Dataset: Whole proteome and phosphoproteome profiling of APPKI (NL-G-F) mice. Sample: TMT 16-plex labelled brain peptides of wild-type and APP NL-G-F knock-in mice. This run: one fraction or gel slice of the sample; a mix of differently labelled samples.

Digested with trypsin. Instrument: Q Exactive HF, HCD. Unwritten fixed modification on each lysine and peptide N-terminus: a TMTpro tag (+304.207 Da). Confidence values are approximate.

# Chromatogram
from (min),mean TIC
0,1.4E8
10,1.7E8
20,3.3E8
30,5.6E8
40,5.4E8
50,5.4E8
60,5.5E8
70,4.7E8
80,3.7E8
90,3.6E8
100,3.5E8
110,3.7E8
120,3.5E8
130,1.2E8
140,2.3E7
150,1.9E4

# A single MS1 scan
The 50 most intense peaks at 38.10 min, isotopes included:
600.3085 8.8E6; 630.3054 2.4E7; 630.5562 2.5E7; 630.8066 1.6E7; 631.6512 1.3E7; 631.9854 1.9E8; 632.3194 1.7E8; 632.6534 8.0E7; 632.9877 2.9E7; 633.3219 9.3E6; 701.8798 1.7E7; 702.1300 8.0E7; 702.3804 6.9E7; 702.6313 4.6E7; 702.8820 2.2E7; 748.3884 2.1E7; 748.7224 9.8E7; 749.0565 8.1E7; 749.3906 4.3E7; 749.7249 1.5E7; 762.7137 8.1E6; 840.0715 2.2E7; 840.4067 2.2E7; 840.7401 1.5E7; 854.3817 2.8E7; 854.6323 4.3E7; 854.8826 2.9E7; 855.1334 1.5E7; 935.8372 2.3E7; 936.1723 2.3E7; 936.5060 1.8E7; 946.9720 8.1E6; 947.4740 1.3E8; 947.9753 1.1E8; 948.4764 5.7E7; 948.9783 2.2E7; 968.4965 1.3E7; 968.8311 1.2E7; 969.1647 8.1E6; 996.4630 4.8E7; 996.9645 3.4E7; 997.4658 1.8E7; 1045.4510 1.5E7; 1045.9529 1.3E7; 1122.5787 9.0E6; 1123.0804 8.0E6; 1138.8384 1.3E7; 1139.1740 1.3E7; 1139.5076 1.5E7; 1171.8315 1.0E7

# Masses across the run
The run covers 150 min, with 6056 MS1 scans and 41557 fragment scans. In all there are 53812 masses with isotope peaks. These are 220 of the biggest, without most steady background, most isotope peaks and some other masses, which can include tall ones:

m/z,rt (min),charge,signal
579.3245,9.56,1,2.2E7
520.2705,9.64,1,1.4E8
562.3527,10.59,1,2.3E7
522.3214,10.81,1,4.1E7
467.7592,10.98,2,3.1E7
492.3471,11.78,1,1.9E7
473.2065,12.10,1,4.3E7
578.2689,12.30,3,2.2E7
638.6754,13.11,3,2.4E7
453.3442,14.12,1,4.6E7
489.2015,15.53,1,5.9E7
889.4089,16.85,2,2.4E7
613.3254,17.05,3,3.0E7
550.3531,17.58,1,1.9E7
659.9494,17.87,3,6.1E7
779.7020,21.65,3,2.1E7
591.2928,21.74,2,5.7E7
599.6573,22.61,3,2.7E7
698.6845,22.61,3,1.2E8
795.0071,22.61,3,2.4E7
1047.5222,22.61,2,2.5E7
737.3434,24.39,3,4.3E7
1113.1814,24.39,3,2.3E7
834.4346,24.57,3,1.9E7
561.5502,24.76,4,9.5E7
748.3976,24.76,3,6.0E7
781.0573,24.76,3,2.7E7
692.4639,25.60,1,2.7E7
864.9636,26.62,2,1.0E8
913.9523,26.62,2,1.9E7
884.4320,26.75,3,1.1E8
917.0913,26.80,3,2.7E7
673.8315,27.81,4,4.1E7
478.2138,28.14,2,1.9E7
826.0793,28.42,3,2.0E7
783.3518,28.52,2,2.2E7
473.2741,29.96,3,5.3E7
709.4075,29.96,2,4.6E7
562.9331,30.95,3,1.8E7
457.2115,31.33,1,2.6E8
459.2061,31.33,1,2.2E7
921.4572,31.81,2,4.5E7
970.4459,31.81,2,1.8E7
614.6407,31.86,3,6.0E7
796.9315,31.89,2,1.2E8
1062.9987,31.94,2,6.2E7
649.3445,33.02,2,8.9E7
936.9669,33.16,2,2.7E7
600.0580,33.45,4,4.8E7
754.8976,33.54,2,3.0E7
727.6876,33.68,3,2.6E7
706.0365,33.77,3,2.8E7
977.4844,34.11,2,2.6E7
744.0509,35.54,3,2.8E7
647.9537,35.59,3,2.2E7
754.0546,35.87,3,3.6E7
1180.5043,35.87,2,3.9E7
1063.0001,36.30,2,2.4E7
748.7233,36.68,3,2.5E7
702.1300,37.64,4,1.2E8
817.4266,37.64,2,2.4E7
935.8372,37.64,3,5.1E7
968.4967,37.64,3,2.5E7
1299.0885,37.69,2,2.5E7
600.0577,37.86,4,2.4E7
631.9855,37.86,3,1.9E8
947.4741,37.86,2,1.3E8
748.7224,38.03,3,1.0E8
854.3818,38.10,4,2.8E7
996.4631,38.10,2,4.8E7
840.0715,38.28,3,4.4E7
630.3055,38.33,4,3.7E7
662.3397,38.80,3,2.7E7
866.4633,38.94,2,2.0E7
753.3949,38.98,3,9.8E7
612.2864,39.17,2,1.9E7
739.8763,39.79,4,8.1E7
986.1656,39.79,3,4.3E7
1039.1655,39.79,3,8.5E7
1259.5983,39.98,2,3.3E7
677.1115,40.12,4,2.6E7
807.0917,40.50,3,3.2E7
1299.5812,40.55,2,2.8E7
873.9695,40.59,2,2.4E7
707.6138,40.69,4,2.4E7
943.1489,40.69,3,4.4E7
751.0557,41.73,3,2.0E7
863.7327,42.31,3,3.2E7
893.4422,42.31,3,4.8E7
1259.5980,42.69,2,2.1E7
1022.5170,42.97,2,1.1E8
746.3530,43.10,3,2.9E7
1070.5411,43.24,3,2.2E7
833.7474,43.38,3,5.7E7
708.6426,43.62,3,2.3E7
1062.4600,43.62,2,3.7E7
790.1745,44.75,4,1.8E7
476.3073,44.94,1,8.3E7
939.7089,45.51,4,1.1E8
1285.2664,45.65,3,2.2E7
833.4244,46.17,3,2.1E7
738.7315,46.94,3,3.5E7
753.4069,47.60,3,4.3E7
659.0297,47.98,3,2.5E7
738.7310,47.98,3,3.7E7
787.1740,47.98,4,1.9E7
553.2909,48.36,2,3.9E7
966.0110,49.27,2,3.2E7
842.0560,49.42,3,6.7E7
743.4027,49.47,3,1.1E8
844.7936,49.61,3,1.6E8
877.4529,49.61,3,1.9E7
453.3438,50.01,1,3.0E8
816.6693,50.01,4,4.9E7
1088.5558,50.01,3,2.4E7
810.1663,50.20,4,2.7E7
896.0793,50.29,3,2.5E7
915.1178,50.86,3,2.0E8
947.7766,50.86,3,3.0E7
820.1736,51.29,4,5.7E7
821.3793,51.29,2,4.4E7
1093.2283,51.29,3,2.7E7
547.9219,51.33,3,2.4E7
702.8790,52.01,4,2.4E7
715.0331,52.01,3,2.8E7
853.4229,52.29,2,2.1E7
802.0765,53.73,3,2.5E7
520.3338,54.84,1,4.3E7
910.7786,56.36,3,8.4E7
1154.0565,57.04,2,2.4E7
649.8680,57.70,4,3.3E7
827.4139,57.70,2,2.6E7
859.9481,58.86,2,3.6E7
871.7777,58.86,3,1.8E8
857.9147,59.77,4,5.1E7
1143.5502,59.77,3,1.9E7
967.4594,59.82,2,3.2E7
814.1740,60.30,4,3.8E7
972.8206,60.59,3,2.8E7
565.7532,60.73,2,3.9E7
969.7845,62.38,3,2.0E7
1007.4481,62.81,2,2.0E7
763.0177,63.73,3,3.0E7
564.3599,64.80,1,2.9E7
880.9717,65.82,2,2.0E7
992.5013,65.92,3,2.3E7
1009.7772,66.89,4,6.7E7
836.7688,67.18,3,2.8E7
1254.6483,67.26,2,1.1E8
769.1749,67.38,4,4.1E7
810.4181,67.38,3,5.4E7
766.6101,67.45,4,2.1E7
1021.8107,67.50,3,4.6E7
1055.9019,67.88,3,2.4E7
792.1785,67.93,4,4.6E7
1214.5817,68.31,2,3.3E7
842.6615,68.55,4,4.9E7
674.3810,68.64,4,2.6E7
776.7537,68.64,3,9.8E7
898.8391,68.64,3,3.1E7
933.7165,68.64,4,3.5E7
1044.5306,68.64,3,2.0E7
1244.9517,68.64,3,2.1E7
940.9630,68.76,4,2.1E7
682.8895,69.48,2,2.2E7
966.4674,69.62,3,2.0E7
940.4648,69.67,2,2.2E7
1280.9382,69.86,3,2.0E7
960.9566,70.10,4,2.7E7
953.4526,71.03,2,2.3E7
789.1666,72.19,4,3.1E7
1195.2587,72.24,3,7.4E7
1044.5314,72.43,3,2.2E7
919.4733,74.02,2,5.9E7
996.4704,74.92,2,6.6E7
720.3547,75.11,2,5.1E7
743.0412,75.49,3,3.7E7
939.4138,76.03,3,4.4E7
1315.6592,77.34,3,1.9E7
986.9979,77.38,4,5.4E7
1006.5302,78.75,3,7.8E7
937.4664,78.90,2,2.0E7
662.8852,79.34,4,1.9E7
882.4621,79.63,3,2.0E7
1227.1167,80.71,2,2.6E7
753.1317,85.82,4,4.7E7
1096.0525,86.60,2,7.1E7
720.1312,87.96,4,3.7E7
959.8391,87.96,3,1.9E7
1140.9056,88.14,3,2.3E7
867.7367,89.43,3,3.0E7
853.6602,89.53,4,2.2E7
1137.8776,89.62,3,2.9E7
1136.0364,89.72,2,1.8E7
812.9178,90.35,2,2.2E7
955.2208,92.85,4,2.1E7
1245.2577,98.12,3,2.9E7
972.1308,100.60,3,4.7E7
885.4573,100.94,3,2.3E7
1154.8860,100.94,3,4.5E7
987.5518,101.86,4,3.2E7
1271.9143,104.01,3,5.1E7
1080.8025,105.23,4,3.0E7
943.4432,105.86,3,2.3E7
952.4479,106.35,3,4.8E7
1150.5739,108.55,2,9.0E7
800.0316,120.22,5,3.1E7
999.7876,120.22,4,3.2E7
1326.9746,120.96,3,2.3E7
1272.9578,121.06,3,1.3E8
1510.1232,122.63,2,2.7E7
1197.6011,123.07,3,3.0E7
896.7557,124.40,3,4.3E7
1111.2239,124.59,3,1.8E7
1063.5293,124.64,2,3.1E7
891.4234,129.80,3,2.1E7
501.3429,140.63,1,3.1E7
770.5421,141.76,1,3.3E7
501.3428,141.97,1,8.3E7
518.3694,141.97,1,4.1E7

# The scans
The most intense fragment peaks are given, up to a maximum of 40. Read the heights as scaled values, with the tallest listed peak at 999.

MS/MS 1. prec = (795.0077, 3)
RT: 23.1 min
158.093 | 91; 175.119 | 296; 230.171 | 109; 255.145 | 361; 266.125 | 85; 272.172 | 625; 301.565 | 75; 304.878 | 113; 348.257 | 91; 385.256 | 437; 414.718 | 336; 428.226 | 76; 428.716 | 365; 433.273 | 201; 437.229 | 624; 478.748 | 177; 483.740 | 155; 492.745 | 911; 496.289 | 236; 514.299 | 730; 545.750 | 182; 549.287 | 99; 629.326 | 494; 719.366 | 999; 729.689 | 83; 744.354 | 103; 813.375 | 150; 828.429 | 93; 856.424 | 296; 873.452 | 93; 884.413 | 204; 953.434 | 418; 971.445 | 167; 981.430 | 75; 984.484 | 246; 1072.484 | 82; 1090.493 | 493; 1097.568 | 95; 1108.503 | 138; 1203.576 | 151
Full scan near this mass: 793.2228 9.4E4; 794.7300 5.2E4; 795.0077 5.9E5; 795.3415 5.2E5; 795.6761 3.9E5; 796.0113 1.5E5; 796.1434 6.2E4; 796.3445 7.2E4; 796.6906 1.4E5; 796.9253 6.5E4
Ranking:
* QGGGDHQIHS[Phospho]AS[Phospho]DDEIPR (high)
Fragment ions: b5 (719.366), b7 2+ (492.745), y4 (514.299), y2 (272.172), y5 (629.326), y3 (385.256), b6 2+ (428.716), y2-NH3 (255.145), y1 (175.119), b6 (856.424), b7 (984.484), y4-H2O (496.289), y8-H3PO4 (884.413), b1 (433.273), b7-H2O 2+ (483.740), y7-H3PO4 (813.375), y6 (744.354), b8 2+ (549.287), b8 (1097.568), a6 (828.429), y1-NH3 (158.093), HQ internal (266.125)

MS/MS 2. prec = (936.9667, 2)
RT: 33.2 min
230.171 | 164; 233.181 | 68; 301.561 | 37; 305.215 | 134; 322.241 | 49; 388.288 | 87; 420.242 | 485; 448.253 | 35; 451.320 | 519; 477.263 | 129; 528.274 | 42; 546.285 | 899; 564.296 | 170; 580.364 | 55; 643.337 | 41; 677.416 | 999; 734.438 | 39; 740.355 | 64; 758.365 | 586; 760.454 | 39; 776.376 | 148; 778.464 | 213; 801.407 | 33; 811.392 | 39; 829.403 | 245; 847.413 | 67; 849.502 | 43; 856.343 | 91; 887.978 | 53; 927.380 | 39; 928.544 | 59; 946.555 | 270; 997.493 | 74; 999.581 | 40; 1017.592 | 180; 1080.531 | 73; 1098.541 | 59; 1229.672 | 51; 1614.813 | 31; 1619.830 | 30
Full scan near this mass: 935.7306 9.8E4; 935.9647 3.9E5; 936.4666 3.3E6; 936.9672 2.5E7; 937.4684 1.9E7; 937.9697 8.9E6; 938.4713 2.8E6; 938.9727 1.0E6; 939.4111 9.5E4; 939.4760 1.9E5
Ranking:
* DGS[Phospho]PDAPATPEK (high)
Fragment ions: y3 (677.416), b3-H3PO4 (546.285), b5-H3PO4 (758.365), y1 (451.320), b1 (420.242), y6 (946.555), b6-H3PO4 (829.403), y4 (778.464), y7 (1017.592), intact tag (305.215), b2 (477.263), b5 (856.343), b8-H3PO4 (997.493), y6-H2O (928.544), b9-H3PO4 (1098.541), y2 (580.364), parent-H3PO4 2+ (887.978), y9 (1229.672), y5 (849.502), b4-H3PO4 (643.337), y7-H2O (999.581), b6 (927.380), y4-H2O (760.454)

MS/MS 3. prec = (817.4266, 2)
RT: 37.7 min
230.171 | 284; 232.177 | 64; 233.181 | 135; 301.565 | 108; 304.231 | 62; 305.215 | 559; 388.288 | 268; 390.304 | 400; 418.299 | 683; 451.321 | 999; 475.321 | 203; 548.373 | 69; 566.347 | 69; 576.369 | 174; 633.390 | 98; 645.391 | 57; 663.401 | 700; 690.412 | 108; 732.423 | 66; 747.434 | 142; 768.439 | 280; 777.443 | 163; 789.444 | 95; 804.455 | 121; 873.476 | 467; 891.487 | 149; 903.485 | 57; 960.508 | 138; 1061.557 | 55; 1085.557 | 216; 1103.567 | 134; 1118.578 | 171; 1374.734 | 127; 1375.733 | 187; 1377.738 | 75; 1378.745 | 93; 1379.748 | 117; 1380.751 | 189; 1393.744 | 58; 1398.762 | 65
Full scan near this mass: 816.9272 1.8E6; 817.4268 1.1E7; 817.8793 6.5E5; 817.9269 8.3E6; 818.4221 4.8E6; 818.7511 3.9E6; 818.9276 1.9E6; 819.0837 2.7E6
Ranking:
* LGTGGGGS[Phospho]PDK (high)
Fragment ions: y1 (451.321), y3 (663.401), b1 (418.299), intact tag (305.215), b8-H3PO4 (873.476), a1 (390.304), parent-H3PO4 2+ (768.439), b10-H3PO4 (1085.557), b2 (475.321), b3 (576.369), y10-H3PO4 (1118.578), b6 (747.434), y8-H3PO4 (960.508), b7 (804.455), b5 (690.412), b4 (633.390), y5-H3PO4 (789.444), y2 (566.347), a3 (548.373), y4-H3PO4 (732.423), y7-H3PO4 (903.485), y3-H2O (645.391), y9-H3PO4 (1061.557)

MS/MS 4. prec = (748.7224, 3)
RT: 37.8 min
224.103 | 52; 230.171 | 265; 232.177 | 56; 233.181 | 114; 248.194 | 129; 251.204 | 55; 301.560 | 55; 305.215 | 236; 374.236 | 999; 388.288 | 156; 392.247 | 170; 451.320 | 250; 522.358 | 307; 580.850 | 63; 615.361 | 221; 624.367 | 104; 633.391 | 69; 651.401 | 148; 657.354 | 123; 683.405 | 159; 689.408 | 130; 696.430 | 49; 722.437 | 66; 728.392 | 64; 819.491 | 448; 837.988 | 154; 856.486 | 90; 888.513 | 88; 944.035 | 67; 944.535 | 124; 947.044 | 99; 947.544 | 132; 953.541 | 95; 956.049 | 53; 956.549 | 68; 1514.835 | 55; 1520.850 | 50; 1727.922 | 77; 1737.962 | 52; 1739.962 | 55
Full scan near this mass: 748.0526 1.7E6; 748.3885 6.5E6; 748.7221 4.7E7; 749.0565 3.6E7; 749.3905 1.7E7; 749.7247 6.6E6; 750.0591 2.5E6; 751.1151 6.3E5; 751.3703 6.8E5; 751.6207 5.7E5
Ranking:
* S[Phospho]PGEAKS[Phospho]PAEAK (high)
Fragment ions: y5 (819.491), y2 (522.358), y1 (451.320), intact tag (305.215), y11-H3PO4 2+ (837.988), y3 (651.401), b4-H3PO4 (657.354), y6-H3PO4 (888.513), y3-H2O (633.391), y4 (722.437), b5-H3PO4 (728.392), b6-H3PO4 2+ (580.850), y8-H3PO4 2+ (696.430)

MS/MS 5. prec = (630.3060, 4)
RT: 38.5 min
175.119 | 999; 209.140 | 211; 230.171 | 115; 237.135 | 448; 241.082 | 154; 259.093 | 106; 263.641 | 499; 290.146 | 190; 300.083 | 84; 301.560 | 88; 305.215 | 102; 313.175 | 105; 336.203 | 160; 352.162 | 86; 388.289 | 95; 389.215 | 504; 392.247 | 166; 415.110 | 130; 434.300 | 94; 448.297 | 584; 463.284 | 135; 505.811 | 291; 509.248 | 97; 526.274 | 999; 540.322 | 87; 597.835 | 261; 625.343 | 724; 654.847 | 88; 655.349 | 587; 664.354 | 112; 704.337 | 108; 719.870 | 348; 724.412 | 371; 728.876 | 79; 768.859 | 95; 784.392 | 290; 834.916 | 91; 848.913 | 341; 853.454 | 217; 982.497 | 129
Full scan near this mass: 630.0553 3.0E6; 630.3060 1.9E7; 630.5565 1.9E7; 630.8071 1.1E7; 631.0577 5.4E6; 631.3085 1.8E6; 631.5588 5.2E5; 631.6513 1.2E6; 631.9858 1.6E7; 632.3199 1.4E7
Ranking:
* SAKDS[Phospho]DDEEEVVHVDR (high)
Fragment ions: y1 (175.119), y4 (526.274), y5 (625.343), b7-H3PO4 2+ (655.349), b3 2+ (448.297), y3 (389.215), y4 2+ (263.641), VH internal (237.135), y6 (724.412), b8-H3PO4 2+ (719.870), b10-H3PO4 2+ (848.913), b4 2+ (505.811), b9-H3PO4 2+ (784.392), b6-H3PO4 2+ (597.835), y7 (853.454), VH-CO internal (209.140), y2 (290.146), b1 (392.247), VVH internal (336.203), EE-H2O internal (241.082), b2 (463.284), y8 (982.497), b7 2+ (704.337), EE internal (259.093), y5 2+ (313.175), intact tag (305.215), y4-NH3 (509.248), b8 2+ (768.859), b5-H3PO4 2+ (540.322), HVD internal (352.162)

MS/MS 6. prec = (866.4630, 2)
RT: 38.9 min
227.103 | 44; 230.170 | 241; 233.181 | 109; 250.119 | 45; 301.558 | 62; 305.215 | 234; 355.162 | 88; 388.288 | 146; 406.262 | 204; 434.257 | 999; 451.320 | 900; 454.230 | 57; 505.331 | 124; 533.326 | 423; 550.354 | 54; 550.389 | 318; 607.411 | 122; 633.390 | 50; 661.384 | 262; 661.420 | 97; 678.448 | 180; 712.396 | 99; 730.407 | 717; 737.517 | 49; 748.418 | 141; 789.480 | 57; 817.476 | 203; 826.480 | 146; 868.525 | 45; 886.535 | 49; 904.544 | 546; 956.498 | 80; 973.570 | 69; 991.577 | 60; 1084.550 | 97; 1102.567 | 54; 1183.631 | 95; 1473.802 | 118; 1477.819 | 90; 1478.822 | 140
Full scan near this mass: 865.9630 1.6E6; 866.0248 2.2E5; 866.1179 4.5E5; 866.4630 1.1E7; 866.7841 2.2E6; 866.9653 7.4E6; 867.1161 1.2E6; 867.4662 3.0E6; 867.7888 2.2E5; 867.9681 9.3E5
Ranking:
* EVQS[Phospho]PEQVK (high)
Fragment ions: b1 (434.257), y1 (451.320), b4-H3PO4 (730.407), y5 (904.544), b2 (533.326), y2 (550.389), b3 (661.384), intact tag (305.215), a1 (406.262), parent-H3PO4 2+ (817.476), y3 (678.448), a2 (505.331), y3-NH3 (661.420), b8-H3PO4 (1183.631), PEQ internal (355.162), b6-H3PO4 (956.498), y6-H3PO4 (973.570), y4-H2O (789.480), PEQV internal (454.230), a3 (633.390), y5-H2O (886.535), PE internal (227.103)

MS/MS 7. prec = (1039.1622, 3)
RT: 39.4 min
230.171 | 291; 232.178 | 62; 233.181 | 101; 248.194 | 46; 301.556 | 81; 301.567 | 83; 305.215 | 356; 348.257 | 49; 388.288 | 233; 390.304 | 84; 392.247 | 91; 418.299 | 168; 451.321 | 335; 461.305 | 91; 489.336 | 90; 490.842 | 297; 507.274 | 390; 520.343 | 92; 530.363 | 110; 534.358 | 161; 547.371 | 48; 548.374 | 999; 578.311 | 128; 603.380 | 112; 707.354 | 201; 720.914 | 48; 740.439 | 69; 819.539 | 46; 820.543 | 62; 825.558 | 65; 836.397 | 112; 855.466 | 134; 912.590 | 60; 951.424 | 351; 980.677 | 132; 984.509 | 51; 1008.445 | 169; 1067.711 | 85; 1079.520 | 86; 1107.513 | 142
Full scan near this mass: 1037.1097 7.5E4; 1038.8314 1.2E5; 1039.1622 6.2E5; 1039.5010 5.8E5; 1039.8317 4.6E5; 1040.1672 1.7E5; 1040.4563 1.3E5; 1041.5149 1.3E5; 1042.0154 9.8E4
Ranking:
* SDAEEDGVTGS[Phospho]QDEEDSKPK (medium)
* SDAEEDGVT[Phospho]GSQDEEDSKPK (very low)
Fragment ions (best match): y2 (548.374), b2 (507.274), intact tag (305.215), b6 (951.424), y1 (451.321), y3 2+ (490.842), b4 (707.354), b7 (1008.445), y4 2+ (534.358), b8 (1107.513), y3 (980.677), b3 (578.311), b5 (836.397), y2-H2O (530.363), SK internal (520.343), b1 (392.247), a8 (1079.520), y4 (1067.711), y7 2+ (720.914)

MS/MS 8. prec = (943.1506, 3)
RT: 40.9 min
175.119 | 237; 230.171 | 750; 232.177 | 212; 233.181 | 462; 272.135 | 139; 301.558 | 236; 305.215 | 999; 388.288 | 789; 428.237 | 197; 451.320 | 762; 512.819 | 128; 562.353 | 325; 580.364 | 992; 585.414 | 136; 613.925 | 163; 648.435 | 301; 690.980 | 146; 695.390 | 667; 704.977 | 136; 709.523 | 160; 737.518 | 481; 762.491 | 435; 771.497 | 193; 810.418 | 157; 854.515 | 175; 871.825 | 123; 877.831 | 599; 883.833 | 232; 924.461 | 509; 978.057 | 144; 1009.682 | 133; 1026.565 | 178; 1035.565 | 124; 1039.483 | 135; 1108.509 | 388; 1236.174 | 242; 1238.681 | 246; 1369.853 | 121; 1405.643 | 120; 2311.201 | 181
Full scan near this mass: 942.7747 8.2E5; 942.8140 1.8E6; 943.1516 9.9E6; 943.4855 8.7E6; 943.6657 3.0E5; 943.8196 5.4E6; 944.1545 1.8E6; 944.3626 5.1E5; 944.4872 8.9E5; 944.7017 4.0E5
Ranking:
* KKGS[Phospho]LDS[Phospho]DNDDEK (high)
Fragment ions: intact tag (305.215), y2 (580.364), y1 (451.320), y3 (695.390), y5 (924.461), b1 (737.518), b6-H3PO4 2+ (762.491), y7-H3PO4 (1108.509), y2-H2O (562.353), b4-H3PO4 2+ (648.435), b3 2+ (613.925), a1 (709.523), y4 (810.418), b5-H3PO4 2+ (704.977), b2 2+ (585.414), y6 (1039.483)

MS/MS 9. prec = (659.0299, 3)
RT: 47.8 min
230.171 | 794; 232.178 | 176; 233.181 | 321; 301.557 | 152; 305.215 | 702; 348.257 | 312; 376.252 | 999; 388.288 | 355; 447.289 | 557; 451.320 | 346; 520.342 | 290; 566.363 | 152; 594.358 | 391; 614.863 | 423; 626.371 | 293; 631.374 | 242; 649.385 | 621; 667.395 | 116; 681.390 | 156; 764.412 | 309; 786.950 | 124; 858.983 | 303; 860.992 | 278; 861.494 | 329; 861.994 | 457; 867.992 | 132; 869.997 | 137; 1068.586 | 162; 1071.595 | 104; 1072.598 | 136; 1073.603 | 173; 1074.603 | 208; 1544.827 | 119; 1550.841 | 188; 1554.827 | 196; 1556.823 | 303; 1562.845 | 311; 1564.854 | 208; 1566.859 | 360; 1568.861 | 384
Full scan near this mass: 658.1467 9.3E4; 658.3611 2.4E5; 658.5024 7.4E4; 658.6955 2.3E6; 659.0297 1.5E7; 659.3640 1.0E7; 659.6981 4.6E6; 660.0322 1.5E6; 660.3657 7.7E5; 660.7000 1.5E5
Ranking:
* AAFSKDES[Phospho]K (high)
Fragment ions: b1 (376.252), intact tag (305.215), y3-H3PO4 (649.385), b2 (447.289), b6 2+ (614.863), b3 (594.358), y1 (451.320), a1 (348.257), y4-H3PO4 (764.412), parent-H3PO4 3+ (626.371), y2-H3PO4 (520.342), b4 (681.390), a3 (566.363)

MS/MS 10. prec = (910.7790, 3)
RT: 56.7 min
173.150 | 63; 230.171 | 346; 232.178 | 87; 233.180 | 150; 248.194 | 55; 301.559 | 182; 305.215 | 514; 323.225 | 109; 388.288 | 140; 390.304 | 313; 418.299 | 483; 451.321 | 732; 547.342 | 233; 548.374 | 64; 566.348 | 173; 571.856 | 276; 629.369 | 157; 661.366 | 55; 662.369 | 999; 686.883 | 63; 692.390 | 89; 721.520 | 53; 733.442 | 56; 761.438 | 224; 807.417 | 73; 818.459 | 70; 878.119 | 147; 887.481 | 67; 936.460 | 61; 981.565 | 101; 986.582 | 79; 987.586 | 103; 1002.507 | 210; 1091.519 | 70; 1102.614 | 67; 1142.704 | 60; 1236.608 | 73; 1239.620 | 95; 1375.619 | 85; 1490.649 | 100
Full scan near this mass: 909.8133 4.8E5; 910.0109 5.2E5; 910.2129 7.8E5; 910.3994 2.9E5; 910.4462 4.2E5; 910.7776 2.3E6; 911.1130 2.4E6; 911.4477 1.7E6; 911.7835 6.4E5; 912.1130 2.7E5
Ranking:
* IEDVGS[Phospho]DEEDDSGKDK (high)
Fragment ions: b3 (662.369), y1 (451.321), intact tag (305.215), b1 (418.299), a1 (390.304), y5 2+ (571.856), b2 (547.342), b4 (761.438), b7-H3PO4 (1002.507), y2 (566.348), y6 2+ (629.369), parent-H3PO4 3+ (878.119), b11-H3PO4 (1490.649), DSGK internal (692.390), b10-H3PO4 (1375.619), y9-NH3 2+ (807.417), b5 (818.459), b15-H3PO4 2+ (1091.519), b6-H3PO4 (887.481), y7 2+ (686.883), y12-H3PO4 2+ (936.460), y5 (1142.704), a4 (733.442)

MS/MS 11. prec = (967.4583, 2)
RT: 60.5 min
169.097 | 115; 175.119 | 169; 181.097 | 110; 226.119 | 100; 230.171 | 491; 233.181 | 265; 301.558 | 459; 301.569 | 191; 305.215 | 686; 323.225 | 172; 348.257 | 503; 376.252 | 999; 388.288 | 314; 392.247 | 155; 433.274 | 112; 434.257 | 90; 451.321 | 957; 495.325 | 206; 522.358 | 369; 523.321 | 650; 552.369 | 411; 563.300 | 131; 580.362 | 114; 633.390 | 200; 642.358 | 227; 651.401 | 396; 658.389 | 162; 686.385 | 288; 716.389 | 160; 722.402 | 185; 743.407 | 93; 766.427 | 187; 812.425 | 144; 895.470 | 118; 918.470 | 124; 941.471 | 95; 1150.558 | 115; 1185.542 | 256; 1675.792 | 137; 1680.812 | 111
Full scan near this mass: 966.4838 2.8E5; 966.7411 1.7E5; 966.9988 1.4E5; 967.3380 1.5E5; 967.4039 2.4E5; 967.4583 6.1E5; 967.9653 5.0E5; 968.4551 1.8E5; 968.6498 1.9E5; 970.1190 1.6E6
Ranking:
* AFYGS[Phospho]EEDEAK (high)
Fragment ions: b1 (376.252), y1 (451.321), intact tag (305.215), b2 (523.321), a1 (348.257), y3 (651.401), y2 (522.358), b3 (686.385), b8-H3PO4 (1185.542), a2 (495.325), y3-H2O (633.390), y4 (766.427), a3 (658.389), b5-H3PO4 (812.425), parent-H3PO4 2+ (918.470), y5 (895.470), y8-H3PO4 (1150.558), b6-H3PO4 (941.471), b4 (743.407)

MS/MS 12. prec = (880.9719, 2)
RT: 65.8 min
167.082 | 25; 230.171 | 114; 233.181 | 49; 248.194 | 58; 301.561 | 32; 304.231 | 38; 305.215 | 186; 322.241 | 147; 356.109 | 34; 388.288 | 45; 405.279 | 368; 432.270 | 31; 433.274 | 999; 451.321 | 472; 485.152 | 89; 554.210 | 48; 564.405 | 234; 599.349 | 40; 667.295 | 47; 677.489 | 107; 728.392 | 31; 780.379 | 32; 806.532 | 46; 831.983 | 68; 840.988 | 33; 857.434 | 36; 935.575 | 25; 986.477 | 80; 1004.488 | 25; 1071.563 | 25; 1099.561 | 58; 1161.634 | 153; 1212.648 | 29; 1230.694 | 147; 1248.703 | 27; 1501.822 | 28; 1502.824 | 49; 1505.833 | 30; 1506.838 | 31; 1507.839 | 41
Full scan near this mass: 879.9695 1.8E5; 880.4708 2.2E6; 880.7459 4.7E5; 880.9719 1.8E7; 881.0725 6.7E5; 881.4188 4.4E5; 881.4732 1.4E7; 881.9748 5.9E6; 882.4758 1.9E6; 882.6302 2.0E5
Ranking:
* QPS[Phospho]EEEIIK (high)
Fragment ions: b1 (433.274), y1 (451.321), a1 (405.279), y2 (564.405), intact tag (305.215), y8-H3PO4 (1230.694), y3 (677.489), b6-H3PO4 (986.477), parent-H3PO4 2+ (831.983), b7-H3PO4 (1099.561), y4 (806.532), b3-H3PO4 (599.349), b5-H3PO4 (857.434), b4-H3PO4 (728.392), b8-H3PO4 (1212.648), y5 (935.575)

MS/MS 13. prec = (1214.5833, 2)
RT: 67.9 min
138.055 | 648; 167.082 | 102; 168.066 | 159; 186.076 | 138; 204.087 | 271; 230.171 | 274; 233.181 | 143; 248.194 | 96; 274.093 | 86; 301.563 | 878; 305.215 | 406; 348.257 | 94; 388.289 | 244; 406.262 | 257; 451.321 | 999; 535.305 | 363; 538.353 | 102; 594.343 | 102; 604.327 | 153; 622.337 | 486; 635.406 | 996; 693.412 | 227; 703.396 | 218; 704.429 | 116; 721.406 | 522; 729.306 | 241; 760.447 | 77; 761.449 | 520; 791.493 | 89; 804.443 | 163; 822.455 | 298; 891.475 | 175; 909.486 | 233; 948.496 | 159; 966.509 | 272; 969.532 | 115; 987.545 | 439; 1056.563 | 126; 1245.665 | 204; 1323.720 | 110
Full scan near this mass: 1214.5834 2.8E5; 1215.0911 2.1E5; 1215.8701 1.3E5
Ranking:
* TESVTSGPLS[Phospho]PEGS[Phospho]PSK (high)
Fragment ions: y1 (451.321), y3 (635.406), b4 (721.406), y5-H3PO4 (761.449), b3 (622.337), y7-H3PO4 (987.545), intact tag (305.215), b2 (535.305), b5 (822.455), b7 (966.509), b1 (406.262), b6 (909.486), a4 (693.412), b4-H2O (703.396), b10-H3PO4 (1245.665), b6-H2O (891.475), b5-H2O (804.443), b7-H2O (948.496), b3-H2O (604.327), y4-H3PO4 (704.429), y2 (538.353), a3 (594.343)

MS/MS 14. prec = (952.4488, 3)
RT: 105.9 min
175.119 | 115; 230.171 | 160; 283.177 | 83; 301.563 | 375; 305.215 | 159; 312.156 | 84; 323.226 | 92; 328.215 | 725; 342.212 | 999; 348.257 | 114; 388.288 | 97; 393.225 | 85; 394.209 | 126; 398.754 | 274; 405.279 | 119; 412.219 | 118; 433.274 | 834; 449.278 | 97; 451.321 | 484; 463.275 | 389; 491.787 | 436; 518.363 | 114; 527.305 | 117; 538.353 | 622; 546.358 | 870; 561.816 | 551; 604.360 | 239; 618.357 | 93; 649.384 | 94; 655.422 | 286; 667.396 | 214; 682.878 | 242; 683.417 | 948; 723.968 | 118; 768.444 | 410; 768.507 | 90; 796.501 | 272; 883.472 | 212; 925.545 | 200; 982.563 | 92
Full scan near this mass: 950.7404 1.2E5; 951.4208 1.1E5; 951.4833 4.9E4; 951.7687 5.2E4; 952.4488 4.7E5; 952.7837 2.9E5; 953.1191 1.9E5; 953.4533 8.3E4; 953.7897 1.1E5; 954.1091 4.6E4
Ranking:
* QLHIEGAS[Phospho]LELS[Phospho]DDDTESK (high)
Fragment ions: b3 2+ (342.212), b3 (683.417), b2 (546.358), b1 (433.274), y2 (538.353), b8-H3PO4 2+ (561.816), y1 (451.321), b6 2+ (491.787), y4 (768.444), b5 2+ (463.275), a3 (655.422), b4 2+ (398.754), b4 (796.501), b10-H3PO4 2+ (682.878), y3 (667.396), y5 (883.472), b5 (925.545), intact tag (305.215), a1 (405.279), b7 2+ (527.305), a2 (518.363), y3-H2O (649.384), b9-H3PO4 2+ (618.357), b6 (982.563), a4 (768.507)

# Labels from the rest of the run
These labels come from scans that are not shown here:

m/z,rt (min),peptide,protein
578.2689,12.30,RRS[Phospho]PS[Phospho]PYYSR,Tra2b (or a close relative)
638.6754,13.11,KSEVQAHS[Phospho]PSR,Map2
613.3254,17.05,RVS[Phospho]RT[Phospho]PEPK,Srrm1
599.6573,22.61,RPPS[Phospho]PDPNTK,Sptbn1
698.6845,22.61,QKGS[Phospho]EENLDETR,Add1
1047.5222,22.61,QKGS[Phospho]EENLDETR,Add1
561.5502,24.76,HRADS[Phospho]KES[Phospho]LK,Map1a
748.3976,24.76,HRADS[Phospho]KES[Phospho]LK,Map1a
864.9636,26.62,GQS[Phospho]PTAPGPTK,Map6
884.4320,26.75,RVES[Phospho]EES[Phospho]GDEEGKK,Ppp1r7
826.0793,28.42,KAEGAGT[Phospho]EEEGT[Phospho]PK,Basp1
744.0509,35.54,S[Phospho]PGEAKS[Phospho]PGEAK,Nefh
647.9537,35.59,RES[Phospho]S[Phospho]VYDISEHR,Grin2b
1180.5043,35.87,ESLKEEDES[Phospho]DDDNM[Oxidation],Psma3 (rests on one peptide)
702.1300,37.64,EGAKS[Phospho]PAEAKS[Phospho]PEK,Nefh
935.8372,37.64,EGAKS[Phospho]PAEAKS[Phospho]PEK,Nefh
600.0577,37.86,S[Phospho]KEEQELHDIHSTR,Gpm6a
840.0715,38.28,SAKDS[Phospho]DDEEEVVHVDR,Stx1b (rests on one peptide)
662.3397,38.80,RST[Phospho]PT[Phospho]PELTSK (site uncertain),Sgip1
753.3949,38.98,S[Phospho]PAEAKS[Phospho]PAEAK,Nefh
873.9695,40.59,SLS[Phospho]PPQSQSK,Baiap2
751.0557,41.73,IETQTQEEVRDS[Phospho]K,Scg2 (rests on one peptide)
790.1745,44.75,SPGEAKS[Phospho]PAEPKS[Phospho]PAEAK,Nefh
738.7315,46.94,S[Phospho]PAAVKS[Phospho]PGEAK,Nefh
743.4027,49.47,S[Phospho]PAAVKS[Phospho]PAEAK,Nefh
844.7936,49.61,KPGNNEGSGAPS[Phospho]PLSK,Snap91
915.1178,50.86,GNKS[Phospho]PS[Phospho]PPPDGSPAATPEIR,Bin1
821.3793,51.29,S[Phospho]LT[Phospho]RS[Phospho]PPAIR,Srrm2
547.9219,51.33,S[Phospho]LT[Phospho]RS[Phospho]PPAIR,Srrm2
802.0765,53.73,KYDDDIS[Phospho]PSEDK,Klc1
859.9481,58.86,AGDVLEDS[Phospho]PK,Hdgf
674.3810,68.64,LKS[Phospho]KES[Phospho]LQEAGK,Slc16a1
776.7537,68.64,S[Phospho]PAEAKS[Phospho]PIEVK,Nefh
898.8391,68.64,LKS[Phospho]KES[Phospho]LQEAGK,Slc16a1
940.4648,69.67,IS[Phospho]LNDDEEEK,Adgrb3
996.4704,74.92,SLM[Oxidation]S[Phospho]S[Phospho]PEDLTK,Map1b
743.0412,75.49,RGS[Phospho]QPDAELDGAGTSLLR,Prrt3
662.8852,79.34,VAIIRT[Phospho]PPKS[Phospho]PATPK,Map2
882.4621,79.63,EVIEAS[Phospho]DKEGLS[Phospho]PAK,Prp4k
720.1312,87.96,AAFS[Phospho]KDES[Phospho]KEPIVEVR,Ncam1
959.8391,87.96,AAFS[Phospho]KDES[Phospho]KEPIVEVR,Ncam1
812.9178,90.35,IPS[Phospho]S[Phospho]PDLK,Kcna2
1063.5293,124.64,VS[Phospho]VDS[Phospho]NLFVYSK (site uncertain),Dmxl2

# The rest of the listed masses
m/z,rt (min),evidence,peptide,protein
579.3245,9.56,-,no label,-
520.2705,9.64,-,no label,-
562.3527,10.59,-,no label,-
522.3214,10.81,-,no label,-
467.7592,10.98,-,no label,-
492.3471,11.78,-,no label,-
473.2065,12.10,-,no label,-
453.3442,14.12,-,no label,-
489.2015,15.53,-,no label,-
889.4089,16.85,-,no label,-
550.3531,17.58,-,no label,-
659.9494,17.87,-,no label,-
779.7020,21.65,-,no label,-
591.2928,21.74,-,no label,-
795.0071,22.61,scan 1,QGGGDHQIHS[Phospho]AS[Phospho]DDEIPR,Btbd8
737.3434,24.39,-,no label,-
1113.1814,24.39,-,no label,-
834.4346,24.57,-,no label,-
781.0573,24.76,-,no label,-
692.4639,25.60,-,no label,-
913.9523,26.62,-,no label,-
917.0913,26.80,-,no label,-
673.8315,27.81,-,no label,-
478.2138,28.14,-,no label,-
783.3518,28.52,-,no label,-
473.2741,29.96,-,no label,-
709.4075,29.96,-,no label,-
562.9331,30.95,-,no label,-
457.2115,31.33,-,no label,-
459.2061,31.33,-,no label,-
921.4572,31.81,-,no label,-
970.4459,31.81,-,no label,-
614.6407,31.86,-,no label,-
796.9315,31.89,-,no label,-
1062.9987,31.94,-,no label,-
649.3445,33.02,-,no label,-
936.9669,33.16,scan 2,DGS[Phospho]PDAPATPEK,Map2
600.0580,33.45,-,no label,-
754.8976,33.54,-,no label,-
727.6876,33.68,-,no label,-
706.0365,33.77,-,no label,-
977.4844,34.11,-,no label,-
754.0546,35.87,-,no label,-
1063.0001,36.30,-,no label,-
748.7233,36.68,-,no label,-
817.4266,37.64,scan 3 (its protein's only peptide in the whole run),LGTGGGGS[Phospho]PDK,Stub1 (rests on one peptide)
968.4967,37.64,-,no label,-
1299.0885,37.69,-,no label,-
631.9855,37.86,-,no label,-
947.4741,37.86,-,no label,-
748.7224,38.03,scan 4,S[Phospho]PGEAKS[Phospho]PAEAK,Nefh
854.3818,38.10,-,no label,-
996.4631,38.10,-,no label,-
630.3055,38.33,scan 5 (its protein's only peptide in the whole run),SAKDS[Phospho]DDEEEVVHVDR,Stx1b (rests on one peptide)
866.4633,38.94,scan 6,EVQS[Phospho]PEQVK,Bclaf1
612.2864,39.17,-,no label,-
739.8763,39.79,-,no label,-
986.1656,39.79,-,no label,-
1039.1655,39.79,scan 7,SDAEEDGVTGS[Phospho]QDEEDSKPK (site uncertain),Canx
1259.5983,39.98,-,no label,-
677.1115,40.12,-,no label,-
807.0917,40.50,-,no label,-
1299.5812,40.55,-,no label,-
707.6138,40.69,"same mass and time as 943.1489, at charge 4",KKGS[Phospho]LDS[Phospho]DNDDEK,Slc4a4
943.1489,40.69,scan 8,KKGS[Phospho]LDS[Phospho]DNDDEK,Slc4a4
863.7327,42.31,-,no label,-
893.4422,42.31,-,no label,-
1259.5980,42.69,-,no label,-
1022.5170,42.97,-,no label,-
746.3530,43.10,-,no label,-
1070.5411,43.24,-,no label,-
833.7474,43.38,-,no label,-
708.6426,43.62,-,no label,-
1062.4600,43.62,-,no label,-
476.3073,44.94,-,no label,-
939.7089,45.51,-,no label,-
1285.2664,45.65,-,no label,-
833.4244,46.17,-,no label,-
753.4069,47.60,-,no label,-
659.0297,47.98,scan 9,AAFSKDES[Phospho]K,Ncam1
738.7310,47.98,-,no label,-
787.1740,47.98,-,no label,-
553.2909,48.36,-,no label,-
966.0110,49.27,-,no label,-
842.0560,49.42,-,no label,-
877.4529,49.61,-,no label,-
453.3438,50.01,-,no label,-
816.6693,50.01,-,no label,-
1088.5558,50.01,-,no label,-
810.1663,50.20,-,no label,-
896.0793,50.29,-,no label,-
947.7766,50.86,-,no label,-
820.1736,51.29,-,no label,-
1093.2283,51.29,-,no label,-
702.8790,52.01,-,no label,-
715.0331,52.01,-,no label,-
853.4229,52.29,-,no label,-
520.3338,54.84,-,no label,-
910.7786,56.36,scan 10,IEDVGS[Phospho]DEEDDSGKDK,Hsp90ab1
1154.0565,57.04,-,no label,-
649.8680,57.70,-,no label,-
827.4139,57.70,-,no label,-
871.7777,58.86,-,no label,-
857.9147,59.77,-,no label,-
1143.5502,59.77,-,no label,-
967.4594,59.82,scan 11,AFYGS[Phospho]EEDEAK,Ap3b2
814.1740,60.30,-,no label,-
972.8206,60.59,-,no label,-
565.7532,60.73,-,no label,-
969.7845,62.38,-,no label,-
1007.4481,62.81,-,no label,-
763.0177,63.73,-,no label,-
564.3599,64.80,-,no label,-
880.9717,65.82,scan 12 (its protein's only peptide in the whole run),QPS[Phospho]EEEIIK,Pea15 (rests on one peptide)
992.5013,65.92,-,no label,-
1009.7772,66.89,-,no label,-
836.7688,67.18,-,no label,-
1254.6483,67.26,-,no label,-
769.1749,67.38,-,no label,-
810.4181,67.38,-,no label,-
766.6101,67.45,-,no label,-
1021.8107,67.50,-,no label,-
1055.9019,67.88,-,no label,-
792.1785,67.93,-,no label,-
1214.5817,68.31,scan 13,TESVTSGPLS[Phospho]PEGS[Phospho]PSK,Add2
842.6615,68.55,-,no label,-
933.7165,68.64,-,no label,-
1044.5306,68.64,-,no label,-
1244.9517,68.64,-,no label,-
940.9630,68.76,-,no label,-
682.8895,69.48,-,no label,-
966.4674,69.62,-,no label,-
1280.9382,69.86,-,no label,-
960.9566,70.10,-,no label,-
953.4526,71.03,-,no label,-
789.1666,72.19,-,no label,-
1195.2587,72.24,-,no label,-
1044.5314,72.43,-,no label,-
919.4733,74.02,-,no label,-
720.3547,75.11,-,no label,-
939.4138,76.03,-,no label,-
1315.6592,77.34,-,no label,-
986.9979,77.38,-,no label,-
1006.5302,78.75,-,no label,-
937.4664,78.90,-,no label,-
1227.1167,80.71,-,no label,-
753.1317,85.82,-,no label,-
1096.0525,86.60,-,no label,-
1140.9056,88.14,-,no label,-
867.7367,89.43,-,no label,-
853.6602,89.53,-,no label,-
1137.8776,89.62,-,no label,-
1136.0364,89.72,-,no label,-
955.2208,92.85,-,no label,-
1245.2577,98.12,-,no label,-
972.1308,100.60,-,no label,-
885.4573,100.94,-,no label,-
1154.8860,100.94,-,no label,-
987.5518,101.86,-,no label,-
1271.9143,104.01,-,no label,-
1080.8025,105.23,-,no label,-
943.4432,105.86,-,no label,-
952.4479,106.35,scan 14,QLHIEGAS[Phospho]LELS[Phospho]DDDTESK,Myh10
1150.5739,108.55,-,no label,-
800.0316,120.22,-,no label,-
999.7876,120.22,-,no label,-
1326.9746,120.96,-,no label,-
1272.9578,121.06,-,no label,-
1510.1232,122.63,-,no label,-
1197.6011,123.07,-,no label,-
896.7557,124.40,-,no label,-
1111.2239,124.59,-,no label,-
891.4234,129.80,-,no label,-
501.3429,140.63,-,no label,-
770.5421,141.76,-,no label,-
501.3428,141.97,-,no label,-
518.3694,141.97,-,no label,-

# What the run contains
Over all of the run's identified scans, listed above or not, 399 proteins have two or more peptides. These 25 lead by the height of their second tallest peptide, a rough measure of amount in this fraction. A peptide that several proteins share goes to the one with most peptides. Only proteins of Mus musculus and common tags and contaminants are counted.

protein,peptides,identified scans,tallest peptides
"Neurofilament heavy polypeptide (Nefh, P19246)",30,65,1.2E8 1.1E8 1.0E8
"Calnexin (Canx, P35564)",3,14,8.5E7 4.3E7 4.9E6
"Microtubule-associated protein 2 (Map2, P20357)",17,61,1.9E8 2.7E7 2.4E7
"Spectrin beta chain, non-erythrocytic 1 (Sptbn1, Q62261)",10,28,4.7E7 2.7E7 3.9E6
"Neural cell adhesion molecule 1 (Ncam1, P13595)",6,13,3.7E7 2.5E7 5.4E6
"Serine/arginine repetitive matrix protein 2 (Srrm2, Q8BTI8)",26,41,4.4E7 1.8E7 4.6E6
"SH3-containing GRB2-like protein 3-interacting protein 1 (Sgip1, Q8VD37)",7,22,2.7E7 1.8E7 3.6E6
"Heat shock protein HSP 90-beta (Hsp90ab1, P11499)",4,14,8.4E7 1.8E7 1.3E6
"Microtubule-associated protein 1A (Map1a, Q9QYR6)",22,65,9.5E7 1.7E7 1.4E7
"Protein phosphatase 1 regulatory subunit 7 (Ppp1r7, Q3UM45)",6,26,1.1E8 1.7E7 8.4E6
"DmX-like protein 2 (Dmxl2, Q8BPN8)",5,11,3.1E7 1.6E7 7.9E6
"Microtubule-associated protein 1B (Map1b, P14873)",24,89,6.6E7 1.4E7 1.4E7
"EF-hand domain-containing protein D2 (Efhd2, Q9D8Y0)",3,8,1.6E7 1.3E7 0
"Erythrocyte membrane protein band 4.1 like 1 (Epb41l1, E9PV14)",14,39,1.3E7 1.2E7 5.2E6
"Potassium voltage-gated channel subfamily A member 2 (Kcna2, P63141)",4,13,2.2E7 1.2E7 0
"Monocarboxylate transporter 1 (Slc16a1, P53986)",4,6,3.1E7 1.2E7 0
"Neurofilament medium polypeptide (Nefm, P08553)",11,23,1.1E7 9.6E6 2.0E6
"PC4 and SFRS1-interacting protein (Psip1, Q99JF8)",4,6,1.6E7 8.8E6 6.7E6
"Neural cell adhesion molecule L1 (L1cam, P11627)",3,5,1.4E7 7.1E6 4.4E6
"Bcl-2-associated transcription factor 1 (Bclaf1, Q8K019)",6,11,2.0E7 6.6E6 1.7E6
"Beta-adducin (Add2, Q9QYB8)",10,20,3.3E7 6.5E6 0
"Amyloid-beta A4 precursor protein-binding family A member 1 (Apba1, B2RUJ5)",6,11,1.0E7 6.5E6 0
"AP-3 complex subunit beta-2 (Ap3b2, Q9JME5)",2,7,3.2E7 6.5E6
"Microtubule-associated protein tau (Mapt, P10637)",11,65,1.6E7 6.3E6 5.6E6
"Syntaxin-1A (Stx1a, O35526)",3,12,1.7E7 6.3E6 1.6E6